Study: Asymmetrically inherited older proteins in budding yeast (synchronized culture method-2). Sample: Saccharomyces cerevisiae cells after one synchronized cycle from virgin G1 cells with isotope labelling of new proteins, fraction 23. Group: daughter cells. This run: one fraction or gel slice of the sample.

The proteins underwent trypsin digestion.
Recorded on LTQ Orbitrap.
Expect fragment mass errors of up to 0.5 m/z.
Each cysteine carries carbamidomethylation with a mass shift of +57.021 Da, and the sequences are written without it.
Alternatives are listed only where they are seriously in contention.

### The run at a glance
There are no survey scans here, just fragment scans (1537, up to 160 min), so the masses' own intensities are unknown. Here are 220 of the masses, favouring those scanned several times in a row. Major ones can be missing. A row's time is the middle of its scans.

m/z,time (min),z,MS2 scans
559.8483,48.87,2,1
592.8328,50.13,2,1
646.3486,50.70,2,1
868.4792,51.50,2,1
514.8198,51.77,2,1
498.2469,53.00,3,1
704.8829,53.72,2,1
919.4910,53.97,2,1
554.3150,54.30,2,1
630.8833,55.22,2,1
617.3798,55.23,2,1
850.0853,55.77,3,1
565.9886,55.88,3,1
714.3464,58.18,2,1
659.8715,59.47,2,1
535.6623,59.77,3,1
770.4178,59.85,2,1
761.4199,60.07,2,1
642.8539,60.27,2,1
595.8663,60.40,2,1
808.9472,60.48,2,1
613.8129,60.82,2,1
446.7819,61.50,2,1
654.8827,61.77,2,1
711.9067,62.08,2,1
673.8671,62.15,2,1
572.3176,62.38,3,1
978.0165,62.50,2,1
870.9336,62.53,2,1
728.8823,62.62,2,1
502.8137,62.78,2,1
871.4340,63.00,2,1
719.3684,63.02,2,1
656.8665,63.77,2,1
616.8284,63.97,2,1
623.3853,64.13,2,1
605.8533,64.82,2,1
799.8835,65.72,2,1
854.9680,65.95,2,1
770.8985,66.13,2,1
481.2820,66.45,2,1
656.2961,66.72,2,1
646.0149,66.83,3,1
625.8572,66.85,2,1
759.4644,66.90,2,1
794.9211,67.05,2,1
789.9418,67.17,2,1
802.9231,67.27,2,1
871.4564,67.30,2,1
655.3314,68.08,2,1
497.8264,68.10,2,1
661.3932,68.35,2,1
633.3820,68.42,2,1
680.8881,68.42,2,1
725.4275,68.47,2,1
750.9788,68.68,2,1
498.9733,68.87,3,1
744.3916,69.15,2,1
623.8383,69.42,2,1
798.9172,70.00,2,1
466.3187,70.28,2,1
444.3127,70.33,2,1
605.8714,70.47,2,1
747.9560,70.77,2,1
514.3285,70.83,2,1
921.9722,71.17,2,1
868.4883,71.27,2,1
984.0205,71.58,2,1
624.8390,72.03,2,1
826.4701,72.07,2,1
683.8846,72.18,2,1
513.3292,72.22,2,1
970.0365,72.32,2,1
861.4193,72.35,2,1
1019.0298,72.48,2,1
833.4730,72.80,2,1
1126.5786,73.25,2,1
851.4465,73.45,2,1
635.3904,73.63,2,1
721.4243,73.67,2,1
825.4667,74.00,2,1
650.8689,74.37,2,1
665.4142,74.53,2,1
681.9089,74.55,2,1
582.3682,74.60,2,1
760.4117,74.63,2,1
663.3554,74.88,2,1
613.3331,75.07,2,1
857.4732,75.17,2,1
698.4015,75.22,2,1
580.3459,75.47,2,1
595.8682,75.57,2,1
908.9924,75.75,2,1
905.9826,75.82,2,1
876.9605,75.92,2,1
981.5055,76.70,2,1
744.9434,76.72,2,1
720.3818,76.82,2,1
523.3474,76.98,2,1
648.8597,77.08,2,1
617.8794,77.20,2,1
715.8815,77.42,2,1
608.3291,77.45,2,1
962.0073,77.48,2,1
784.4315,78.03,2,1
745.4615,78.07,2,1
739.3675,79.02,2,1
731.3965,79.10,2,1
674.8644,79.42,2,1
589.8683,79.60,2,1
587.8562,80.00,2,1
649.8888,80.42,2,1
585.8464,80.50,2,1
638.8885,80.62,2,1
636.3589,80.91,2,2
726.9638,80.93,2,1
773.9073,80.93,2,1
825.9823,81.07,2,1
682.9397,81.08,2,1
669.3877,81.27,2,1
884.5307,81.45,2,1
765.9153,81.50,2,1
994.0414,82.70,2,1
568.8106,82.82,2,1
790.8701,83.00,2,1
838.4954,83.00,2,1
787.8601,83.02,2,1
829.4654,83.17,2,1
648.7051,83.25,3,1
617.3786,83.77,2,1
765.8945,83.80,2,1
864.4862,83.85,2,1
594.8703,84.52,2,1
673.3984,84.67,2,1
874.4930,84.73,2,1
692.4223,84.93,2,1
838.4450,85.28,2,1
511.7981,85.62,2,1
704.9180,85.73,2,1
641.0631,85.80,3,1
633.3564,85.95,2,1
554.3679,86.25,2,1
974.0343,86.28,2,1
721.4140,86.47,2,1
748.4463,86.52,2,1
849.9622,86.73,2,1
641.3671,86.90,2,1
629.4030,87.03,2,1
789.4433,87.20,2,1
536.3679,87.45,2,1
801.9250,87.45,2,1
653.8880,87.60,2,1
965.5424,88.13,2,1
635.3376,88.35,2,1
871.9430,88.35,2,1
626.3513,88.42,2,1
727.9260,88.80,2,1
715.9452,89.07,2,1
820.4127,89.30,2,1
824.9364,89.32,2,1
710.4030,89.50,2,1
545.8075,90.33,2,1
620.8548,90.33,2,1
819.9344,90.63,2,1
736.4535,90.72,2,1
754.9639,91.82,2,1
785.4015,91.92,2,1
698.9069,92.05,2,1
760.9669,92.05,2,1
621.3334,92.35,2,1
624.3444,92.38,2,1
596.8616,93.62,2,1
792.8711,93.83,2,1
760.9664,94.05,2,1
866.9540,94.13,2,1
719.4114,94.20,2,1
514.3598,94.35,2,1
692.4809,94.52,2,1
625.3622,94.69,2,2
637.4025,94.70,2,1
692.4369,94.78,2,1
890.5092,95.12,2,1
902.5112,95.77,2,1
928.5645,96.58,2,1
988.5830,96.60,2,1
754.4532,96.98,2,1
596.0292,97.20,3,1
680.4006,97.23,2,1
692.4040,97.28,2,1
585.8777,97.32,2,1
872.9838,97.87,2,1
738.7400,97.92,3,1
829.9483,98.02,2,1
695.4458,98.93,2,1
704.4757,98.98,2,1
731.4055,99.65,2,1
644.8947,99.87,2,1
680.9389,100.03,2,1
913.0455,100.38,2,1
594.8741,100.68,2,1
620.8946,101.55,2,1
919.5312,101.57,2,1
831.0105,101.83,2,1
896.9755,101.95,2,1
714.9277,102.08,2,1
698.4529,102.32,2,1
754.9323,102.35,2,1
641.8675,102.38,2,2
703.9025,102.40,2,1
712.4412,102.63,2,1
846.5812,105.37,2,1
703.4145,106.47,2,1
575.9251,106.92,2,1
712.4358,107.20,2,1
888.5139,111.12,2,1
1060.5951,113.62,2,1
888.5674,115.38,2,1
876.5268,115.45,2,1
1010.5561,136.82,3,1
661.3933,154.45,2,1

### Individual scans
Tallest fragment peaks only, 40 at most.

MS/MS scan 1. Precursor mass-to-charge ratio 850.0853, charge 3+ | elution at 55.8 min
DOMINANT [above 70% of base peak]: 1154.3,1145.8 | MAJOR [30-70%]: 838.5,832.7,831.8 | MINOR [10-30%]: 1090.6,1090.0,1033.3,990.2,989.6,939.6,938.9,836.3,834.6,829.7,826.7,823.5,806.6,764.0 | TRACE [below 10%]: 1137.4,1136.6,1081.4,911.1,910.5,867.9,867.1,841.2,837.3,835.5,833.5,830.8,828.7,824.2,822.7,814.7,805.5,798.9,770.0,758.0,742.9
Fragment ions: y(9) 1145.8, y(14)++ 823.5, y(15)++ 867.1, y(16)++ 910.5, y(17)++ 938.9, y(18)++ 989.6, y(19)++ 1033.3, y(20)++ 1090.0, y(21)++ 1154.3, y(21)+++ 770.0
Assignment: IQQNSTGSSSNADIQTQTTRPWK
Estimated probability: 90%
Protein: F-box protein MET30 (MET30, P39014)

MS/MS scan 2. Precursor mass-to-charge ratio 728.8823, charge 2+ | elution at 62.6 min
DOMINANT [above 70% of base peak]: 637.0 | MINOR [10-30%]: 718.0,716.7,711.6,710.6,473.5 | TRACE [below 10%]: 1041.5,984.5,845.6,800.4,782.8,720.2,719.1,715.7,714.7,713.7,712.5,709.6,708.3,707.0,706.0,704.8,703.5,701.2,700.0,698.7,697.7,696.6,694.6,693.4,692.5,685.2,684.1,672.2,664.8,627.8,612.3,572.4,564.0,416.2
Fragment ions: y(4) 416.2, y(5) 473.5, y(6) 572.4, y(8) 845.6, y(13)++ 637.0, b(7) 612.3, b(10) 984.5, b(11) 1041.5
Assignment: IAPGSSVCIVGPSGR
Estimated probability: 99%
Protein: ATP-dependent permease MDL2, mitochondrial (MDL2, P33311)

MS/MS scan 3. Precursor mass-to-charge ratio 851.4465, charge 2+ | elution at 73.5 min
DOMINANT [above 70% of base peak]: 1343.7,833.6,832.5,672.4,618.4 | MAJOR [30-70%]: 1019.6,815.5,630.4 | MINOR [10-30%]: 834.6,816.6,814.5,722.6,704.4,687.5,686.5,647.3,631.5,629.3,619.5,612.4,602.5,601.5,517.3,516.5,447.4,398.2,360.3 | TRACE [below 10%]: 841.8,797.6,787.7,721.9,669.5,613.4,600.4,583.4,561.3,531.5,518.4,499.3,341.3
Fragment ions: y(9) 1019.6, y(12) 1343.7, y(12)++ 672.4, y(13)++ 721.9, b(4)-H2O 341.3
Assignment: ASTVPNLPTTMVTNQK
Estimated probability: 90%
Protein: ISWI chromatin-remodeling complex ATPase ISW2 (ISW2, Q08773)

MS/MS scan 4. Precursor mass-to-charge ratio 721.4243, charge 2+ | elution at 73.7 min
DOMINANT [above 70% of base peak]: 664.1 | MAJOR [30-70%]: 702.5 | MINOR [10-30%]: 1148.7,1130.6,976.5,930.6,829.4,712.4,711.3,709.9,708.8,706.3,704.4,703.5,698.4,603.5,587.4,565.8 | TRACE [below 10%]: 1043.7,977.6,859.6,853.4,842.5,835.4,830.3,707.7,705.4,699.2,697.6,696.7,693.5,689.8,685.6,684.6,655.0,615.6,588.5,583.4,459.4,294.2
Fragment ions: y(5) 603.5, y(7) 859.6, y(8) 930.6, y(9) 1043.7, y(11)++ 615.6, y(12)++ 664.1, b(6) 583.4, b(7) 711.3, b(11) 1148.7, y(7)-NH3 842.5, y(12)-H2O++ 655.0, b(7)-H2O 693.5, y(2) or b(3)-H2O 294.2, y(10)++ or b(11)-H2O++ 565.8, y(10) or b(11)-H2O 1130.6, parent-H2O++ 712.4
Assignment: DPVSLAQKPIVFK
Estimated probability: 99%
Protein: ATP-dependent permease MDL1, mitochondrial (MDL1, P33310)

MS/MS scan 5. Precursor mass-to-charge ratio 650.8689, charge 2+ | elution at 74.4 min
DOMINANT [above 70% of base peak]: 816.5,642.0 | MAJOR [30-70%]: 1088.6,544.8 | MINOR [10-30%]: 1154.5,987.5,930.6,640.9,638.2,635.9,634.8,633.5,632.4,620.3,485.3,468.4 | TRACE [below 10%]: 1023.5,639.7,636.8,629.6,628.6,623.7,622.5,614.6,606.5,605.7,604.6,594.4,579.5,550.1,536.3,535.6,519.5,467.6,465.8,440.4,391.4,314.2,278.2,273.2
Fragment ions: y(2) 278.2, y(3) 391.4, y(5) 620.3, y(7) 816.5, y(8) 930.6, y(8)++ 465.8, y(9) 987.5, y(10) 1088.6, y(10)++ 544.8, y(11)++ 594.4, b(3) 314.2, b(5) 485.3, b(10) 1023.5, b(11) 1154.5, b(5)-NH3 468.4, parent-H2O++ 642.0
Assignment: IVTGNPVTQIMK
Estimated probability: 99%
Protein: Protoporphyrinogen oxidase (HEM14, P40012)

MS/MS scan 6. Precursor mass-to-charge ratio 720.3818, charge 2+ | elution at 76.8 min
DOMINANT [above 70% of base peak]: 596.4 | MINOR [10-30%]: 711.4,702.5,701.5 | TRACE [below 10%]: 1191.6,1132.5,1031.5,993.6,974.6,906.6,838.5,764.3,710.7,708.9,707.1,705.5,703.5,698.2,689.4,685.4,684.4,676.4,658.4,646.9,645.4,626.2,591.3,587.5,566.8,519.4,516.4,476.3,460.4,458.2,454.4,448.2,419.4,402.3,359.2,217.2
Fragment ions: y(4) 460.4, y(6) 645.4, y(8) 906.6, y(9) 993.6, y(11) 1191.6, y(11)++ 596.4, y(12)++ 646.9, y(11)-H2O++ 587.5, b(5)-H2O 516.4, a(4) 419.4, parent-H2O++ 711.4
Assignment: FTPTSNFGQSIIK
Estimated probability: 99%
Protein: EH domain-containing and endocytosis protein 1 (EDE1, P34216)

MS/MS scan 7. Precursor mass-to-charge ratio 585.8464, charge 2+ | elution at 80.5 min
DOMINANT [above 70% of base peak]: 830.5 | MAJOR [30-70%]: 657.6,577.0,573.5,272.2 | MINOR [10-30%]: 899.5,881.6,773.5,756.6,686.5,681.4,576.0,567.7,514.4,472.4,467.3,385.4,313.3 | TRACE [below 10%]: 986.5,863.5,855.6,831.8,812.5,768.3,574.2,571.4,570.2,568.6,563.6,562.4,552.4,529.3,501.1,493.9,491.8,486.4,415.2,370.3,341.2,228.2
Fragment ions: y(2) 272.2, y(3) 385.4, y(4) 472.4, y(5) 573.5, y(6) 686.5, y(7) 773.5, y(8) 830.5, y(10)++ 501.1, y(11)++ 529.3, b(3) 228.2, b(4) 341.2, b(10) 899.5, y(8)-H2O 812.5, y(10)-H2O++ 491.8, b(6)-H2O 467.3, b(8)-H2O 681.4, b(10)-H2O 881.6, a(4) 313.3, a(5) 370.3, parent-H2O++ 577.0
Assignment: LGGIGSLTSLPR
Estimated probability: 99%
Protein: Carnitine O-acetyltransferase, mitochondrial (CAT2, P32796)

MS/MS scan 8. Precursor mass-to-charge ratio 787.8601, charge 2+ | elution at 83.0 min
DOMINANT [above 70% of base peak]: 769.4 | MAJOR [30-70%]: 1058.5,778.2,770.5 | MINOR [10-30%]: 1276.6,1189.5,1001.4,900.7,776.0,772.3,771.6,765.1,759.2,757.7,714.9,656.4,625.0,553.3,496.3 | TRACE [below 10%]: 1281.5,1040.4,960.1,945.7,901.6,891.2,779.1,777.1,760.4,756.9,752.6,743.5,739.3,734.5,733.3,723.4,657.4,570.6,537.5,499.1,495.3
Fragment ions: y(4) 496.3, y(5) 656.4, y(6) 769.4, y(7) 900.7, y(8) 1001.4, y(9) 1058.5, y(10) 1189.5, y(11) 1276.6, y(6)-NH3 752.6, y(13)-H2O++ 714.9, b(13)-H2O 1281.5, y(6) iso1 770.5
Assignment: GAGLSMGTMICGYTR
Estimated probability: 99%
Protein: Proteasome subunit beta type-5 (PRE2, P30656)

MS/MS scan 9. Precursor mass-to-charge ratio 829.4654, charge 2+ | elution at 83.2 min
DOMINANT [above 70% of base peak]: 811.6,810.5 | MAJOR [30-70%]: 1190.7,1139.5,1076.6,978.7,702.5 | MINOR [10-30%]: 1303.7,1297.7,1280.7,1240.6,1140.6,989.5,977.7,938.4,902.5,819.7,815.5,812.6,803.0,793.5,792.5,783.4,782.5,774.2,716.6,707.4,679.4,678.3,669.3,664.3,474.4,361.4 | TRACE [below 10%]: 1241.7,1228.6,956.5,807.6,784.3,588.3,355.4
Fragment ions: y(4) 474.4, y(5) 588.3, y(6) 702.5, y(7) 815.5, y(8) 902.5, y(9) 989.5, y(10) 1076.6, y(11) 1190.7, y(12) 1303.7, y(13)++ 716.6, b(3) 355.4, b(6) 669.3, b(9) 956.5, b(12) 1297.7, y(13)-H2O++ 707.4, b(9)-H2O 938.4, b(12)-NH3 1280.7
Assignment: LLQINSSSINNLSVR
Estimated probability: 99%
Protein: SED5-binding protein 3 (SFB3, P38810)

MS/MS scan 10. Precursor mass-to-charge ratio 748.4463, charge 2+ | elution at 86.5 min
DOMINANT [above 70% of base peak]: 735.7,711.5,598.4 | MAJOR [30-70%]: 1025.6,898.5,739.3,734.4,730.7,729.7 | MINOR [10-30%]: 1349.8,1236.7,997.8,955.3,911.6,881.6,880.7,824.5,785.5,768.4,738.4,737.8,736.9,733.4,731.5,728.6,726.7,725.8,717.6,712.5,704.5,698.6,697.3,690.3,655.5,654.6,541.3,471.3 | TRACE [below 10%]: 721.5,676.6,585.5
Fragment ions: y(5) 541.3, y(6) 598.4, y(7) 711.5, y(8) 824.5, y(9) 911.6, y(10) 1025.6, b(5) 471.3, b(6) 585.5, b(8) 785.5, b(9) 898.5, b(13) 1236.7, b(14) 1349.8, b(8)-NH3 768.4, parent-H2O++ 739.3, y(7) iso1 712.5
Assignment: AVSNVNSIIGPALIK
Estimated probability: 99%
Protein: Enolase-related protein 1 (ERR1, P0CX10) (or a close relative)

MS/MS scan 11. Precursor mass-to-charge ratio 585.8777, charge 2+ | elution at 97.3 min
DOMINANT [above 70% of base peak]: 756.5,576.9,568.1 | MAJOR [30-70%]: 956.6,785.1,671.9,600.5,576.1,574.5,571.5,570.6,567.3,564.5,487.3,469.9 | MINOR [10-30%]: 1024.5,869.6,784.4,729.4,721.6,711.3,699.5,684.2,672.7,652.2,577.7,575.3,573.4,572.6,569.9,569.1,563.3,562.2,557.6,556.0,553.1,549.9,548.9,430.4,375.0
Fragment ions: y(4) 430.4, y(5) 487.3, y(6) 600.5, y(7) 699.5, y(8) 756.5, y(9) 869.6, y(10) 956.6, b(6) 571.5, b(11) 1024.5, parent-H2O++ 576.9, b(6) iso1 572.6
Assignment: LTSLGVIGALVK
Estimated probability: 99%
Protein: Protein CAF40 (CAF40, P53829)

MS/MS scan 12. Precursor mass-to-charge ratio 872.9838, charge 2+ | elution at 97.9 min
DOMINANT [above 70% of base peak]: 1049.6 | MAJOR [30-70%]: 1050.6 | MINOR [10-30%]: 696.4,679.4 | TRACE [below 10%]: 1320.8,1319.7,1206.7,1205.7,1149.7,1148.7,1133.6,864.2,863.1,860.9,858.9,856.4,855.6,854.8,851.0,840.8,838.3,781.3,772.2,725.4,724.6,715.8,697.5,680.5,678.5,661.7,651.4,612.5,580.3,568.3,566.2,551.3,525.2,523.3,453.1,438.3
Fragment ions: y(4) 438.3, y(6) 612.5, y(7) 725.4, y(10) 1049.6, y(11) 1148.7, y(12) 1205.7, y(13) 1319.7, y(14)++ 724.6, b(7) 696.4, b(11) 1133.6, y(13)-H2O++ 651.4, b(5)-NH3 523.3, b(6)-NH3 580.3, b(7)-H2O 678.5, b(7)-NH3 679.4, parent-H2O++ 864.2, b(7)-NH3 iso1 680.5, b(7) iso1 697.5, y(10) iso1 1050.6, y(11) iso1 1149.7, y(12) iso1 1206.7, y(13) iso1 1320.8
Assignment: ALLQNGVPNILSSSGFK
Estimated probability: 99%
Protein: Small ribosomal subunit protein mS42 (RSM26, P47141)

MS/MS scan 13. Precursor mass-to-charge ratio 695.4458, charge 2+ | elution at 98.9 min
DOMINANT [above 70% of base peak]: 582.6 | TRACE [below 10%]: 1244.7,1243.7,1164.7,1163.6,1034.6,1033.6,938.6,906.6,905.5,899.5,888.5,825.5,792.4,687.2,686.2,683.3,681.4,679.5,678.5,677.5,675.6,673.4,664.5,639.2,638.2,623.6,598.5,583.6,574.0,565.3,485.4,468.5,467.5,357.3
Fragment ions: y(3) 357.3, y(4) 485.4, y(10) 1163.6, y(10)++ 582.6, b(6) 679.5, b(8) 905.5, b(9) 1033.6, b(11) 1243.7, b(8)-NH3 888.5, b(8) iso1 906.6, b(9) iso1 1034.6, y(10) iso1 1164.7, b(11) iso1 1244.7
Assignment: LLPQINILQPIK
Estimated probability: 99%
Protein: DNA-directed RNA polymerases I and III subunit RPAC1 (RPC40, P07703)

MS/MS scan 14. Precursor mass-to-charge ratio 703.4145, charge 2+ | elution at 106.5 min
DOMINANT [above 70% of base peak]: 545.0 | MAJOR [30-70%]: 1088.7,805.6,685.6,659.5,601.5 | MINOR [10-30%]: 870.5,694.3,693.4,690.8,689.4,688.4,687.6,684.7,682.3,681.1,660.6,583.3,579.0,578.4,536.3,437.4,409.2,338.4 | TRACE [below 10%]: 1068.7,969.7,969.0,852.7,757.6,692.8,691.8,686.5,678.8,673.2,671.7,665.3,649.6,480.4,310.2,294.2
Fragment ions: y(2) 338.4, y(3) 437.4, y(4) 536.3, y(5) 649.6, y(7) 805.6, y(10) 1088.7, y(10)++ 545.0, b(6) 601.5, b(8) 757.6, b(9) 870.5, b(10) 969.7, b(11) 1068.7, b(6)-H2O 583.3, b(9)-H2O 852.7, parent-H2O++ 694.3
Assignment: GFLPSVVGIVVYR
Estimated probability: 99%
Protein: ADP,ATP carrier protein 2 (PET9, P18239)

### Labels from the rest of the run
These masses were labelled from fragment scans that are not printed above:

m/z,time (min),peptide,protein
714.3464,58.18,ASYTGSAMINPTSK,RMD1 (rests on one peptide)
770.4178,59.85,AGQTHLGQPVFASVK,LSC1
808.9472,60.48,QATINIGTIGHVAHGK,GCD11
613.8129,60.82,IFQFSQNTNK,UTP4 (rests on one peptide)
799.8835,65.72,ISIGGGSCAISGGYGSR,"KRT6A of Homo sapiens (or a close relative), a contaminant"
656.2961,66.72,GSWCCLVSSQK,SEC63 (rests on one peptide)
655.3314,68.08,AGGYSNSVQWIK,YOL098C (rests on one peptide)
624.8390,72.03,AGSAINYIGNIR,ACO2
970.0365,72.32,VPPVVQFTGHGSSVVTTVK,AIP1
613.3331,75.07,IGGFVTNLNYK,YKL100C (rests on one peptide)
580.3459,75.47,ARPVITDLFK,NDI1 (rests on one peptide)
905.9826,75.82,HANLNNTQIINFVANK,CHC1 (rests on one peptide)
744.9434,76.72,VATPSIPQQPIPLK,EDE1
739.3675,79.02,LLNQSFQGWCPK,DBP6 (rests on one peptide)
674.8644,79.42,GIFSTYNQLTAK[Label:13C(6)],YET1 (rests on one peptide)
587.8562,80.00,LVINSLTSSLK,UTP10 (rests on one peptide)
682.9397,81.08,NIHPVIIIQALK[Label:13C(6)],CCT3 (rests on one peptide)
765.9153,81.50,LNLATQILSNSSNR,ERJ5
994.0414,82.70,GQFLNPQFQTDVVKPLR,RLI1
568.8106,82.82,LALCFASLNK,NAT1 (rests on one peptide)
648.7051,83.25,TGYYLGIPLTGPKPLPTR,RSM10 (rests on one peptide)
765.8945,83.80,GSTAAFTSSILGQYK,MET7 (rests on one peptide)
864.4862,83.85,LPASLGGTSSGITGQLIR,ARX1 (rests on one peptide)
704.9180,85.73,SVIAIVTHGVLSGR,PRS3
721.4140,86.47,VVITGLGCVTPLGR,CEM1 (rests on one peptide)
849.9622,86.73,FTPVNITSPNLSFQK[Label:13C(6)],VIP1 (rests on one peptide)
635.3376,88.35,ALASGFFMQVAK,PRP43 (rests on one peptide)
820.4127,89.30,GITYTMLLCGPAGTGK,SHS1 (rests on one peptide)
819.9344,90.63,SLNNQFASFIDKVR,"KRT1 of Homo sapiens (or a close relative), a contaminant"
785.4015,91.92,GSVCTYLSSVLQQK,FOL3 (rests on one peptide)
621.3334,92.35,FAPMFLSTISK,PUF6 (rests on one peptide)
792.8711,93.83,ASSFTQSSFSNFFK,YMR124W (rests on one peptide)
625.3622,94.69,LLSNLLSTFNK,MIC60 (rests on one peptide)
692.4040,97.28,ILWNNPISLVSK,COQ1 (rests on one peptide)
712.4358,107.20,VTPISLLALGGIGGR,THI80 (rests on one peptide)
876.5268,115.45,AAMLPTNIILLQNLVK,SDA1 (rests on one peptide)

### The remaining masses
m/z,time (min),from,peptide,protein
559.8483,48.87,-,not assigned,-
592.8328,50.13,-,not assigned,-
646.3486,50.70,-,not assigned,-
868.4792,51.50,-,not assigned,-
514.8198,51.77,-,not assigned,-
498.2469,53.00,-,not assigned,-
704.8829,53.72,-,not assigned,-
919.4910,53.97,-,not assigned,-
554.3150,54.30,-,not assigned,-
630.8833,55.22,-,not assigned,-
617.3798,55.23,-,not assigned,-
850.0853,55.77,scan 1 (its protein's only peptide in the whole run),IQQNSTGSSSNADIQTQTTRPWK,MET30 (rests on one peptide)
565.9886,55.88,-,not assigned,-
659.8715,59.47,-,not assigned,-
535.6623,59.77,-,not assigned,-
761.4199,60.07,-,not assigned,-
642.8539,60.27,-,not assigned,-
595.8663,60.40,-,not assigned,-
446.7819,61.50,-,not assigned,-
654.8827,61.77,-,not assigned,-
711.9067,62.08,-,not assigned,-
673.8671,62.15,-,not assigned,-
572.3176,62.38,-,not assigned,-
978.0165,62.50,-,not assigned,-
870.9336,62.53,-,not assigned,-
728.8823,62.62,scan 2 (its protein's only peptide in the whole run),IAPGSSVCIVGPSGR,MDL2 (rests on one peptide)
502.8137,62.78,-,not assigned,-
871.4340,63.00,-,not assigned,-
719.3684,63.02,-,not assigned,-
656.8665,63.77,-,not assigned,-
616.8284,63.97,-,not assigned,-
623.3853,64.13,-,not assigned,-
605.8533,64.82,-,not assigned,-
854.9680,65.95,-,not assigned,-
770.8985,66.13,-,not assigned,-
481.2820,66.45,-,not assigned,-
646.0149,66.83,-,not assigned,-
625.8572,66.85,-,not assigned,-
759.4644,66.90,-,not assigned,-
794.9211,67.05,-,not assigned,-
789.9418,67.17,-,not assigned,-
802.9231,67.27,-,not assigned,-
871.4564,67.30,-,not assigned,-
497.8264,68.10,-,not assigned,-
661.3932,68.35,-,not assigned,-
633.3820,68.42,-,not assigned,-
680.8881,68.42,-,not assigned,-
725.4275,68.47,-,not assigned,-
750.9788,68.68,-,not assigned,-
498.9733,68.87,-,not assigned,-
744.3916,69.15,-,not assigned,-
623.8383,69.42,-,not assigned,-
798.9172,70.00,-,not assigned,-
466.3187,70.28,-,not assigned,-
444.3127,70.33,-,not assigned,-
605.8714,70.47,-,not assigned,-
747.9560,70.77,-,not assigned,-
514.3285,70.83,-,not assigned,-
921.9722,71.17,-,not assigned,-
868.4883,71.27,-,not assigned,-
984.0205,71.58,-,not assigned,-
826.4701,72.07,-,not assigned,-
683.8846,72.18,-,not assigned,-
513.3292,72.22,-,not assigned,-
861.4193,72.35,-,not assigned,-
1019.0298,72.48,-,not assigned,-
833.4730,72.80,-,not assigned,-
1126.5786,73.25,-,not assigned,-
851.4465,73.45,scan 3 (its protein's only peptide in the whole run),ASTVPNLPTTMVTNQK,ISW2 (rests on one peptide)
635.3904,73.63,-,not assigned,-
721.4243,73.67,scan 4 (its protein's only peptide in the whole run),DPVSLAQKPIVFK,MDL1 (rests on one peptide)
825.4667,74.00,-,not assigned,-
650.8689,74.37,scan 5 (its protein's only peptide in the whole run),IVTGNPVTQIMK,HEM14 (rests on one peptide)
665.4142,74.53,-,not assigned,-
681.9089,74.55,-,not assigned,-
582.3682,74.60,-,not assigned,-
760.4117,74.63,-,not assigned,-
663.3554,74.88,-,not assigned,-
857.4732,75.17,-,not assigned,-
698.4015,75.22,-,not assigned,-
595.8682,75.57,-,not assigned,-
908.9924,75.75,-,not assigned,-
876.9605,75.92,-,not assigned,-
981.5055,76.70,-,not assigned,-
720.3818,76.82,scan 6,FTPTSNFGQSIIK,EDE1
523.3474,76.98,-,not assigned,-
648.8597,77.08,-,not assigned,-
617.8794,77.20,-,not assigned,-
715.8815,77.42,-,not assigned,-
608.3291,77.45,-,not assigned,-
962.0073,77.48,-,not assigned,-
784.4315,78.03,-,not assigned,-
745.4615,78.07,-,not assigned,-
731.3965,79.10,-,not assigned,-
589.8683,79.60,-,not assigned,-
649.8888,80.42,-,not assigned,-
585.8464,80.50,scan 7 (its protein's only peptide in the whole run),LGGIGSLTSLPR,CAT2 (rests on one peptide)
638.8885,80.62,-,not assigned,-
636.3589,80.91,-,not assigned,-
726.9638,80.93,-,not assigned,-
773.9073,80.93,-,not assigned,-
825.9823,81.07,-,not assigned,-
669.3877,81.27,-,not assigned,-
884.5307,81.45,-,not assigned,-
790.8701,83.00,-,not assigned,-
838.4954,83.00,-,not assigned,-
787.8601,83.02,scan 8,GAGLSMGTMICGYTR,PRE2
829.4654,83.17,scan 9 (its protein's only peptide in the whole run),LLQINSSSINNLSVR,SFB3 (rests on one peptide)
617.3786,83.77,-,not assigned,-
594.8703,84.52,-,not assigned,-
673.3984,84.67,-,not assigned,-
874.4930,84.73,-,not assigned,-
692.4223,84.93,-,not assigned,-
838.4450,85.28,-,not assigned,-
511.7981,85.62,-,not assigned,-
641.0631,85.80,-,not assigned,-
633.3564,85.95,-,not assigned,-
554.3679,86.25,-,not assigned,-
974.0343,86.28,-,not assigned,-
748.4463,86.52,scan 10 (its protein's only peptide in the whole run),AVSNVNSIIGPALIK,ERR1 (or a close relative) (rests on one peptide)
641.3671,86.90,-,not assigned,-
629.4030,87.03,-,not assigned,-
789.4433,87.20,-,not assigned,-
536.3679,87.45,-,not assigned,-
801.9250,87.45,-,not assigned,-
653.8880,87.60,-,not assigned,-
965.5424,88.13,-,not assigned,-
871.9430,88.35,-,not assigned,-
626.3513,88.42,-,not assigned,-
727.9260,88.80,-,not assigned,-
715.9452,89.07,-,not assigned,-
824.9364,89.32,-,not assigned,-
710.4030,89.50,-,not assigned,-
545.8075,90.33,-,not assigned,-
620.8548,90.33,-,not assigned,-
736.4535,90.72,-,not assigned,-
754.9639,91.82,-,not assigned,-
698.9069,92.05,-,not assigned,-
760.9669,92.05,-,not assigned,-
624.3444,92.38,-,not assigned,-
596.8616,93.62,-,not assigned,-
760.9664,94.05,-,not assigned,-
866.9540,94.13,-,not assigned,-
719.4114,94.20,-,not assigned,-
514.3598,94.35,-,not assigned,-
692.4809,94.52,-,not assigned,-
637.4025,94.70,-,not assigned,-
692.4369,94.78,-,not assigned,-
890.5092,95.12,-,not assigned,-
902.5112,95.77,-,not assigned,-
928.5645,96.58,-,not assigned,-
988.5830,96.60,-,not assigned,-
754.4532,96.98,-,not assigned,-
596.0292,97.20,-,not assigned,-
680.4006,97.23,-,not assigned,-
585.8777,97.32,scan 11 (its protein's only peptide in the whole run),LTSLGVIGALVK,CAF40 (rests on one peptide)
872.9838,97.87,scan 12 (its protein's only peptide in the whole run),ALLQNGVPNILSSSGFK,RSM26 (rests on one peptide)
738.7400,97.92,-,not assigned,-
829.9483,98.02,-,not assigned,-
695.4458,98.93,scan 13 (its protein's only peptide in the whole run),LLPQINILQPIK,RPC40 (rests on one peptide)
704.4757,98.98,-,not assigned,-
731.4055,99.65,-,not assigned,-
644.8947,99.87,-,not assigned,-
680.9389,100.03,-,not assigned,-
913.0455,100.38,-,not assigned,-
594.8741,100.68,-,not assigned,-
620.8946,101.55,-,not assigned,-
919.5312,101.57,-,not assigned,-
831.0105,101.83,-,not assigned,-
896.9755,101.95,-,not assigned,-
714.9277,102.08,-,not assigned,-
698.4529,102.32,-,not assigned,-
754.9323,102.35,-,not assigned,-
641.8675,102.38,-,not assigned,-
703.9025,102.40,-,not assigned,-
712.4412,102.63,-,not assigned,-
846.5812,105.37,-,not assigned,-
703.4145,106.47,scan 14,GFLPSVVGIVVYR,PET9
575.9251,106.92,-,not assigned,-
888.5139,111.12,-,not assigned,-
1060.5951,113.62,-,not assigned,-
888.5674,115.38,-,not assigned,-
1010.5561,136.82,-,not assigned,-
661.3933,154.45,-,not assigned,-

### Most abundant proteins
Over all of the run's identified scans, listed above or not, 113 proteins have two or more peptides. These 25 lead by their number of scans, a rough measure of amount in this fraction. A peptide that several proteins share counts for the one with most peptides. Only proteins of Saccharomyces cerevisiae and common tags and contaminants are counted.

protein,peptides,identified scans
"Glyceraldehyde-3-phosphate dehydrogenase 1 (TDH1, P00360)",3,46
"Enolase 2 (ENO2, P00925)",2,18
"Keratin, type II cytoskeletal 1 (KRT1, P04264, Homo sapiens), a common contaminant",11,11
"Keratin, type I cytoskeletal 10 (KRT10, P13645, Homo sapiens), a common contaminant",6,11
"Large ribosomal subunit protein uL4A (RPL4A, P10664)",2,10
"Magnesium-activated aldehyde dehydrogenase, cytosolic (ALD6, P54115)",2,9
"Acetyl-CoA carboxylase (ACC1, Q00955)",7,7
"Large ribosomal subunit protein uL11A (RPL12A, P0CX53)",3,7
"Large ribosomal subunit protein eL43A (RPL43A, P0CX25)",2,7
"Putative proline--tRNA ligase YHR020W (YHR020W, P38708)",4,5
"Fatty acid synthase subunit beta (FAS1, P07149)",4,5
"Small ribosomal subunit protein uS17A (RPS11A, P0CX47)",3,5
"Import motor subunit, mitochondrial (SSC1, P0CS90)",2,5
"Fatty acid synthase subunit alpha (FAS2, P19097)",4,4
"Cystathionine beta-synthase (CYS4, P32582)",3,4
"Mitochondrial phosphate carrier protein (MIR1, P23641)",3,4
"Threonine dehydratase, mitochondrial (ILV1, P00927)",2,4
"Homocitrate dehydratase, mitochondrial (ACO2, P39533)",3,3
"Midasin (MDN1, Q12019)",3,3
"Heat shock protein 104 (HSP104, P31539)",3,3
"Malate dehydrogenase, mitochondrial (MDH1, P17505)",3,3
"ATP-dependent 6-phosphofructokinase subunit alpha (PFK1, P16861)",3,3
"5-methyltetrahydropteroyltriglutamate--homocysteine methyltransferase (MET6, P05694)",3,3
"NADPH--cytochrome P450 reductase (NCP1, P16603)",3,3
"Keratin, type I cytoskeletal 9 (KRT9, P35527, Homo sapiens), a common contaminant",3,3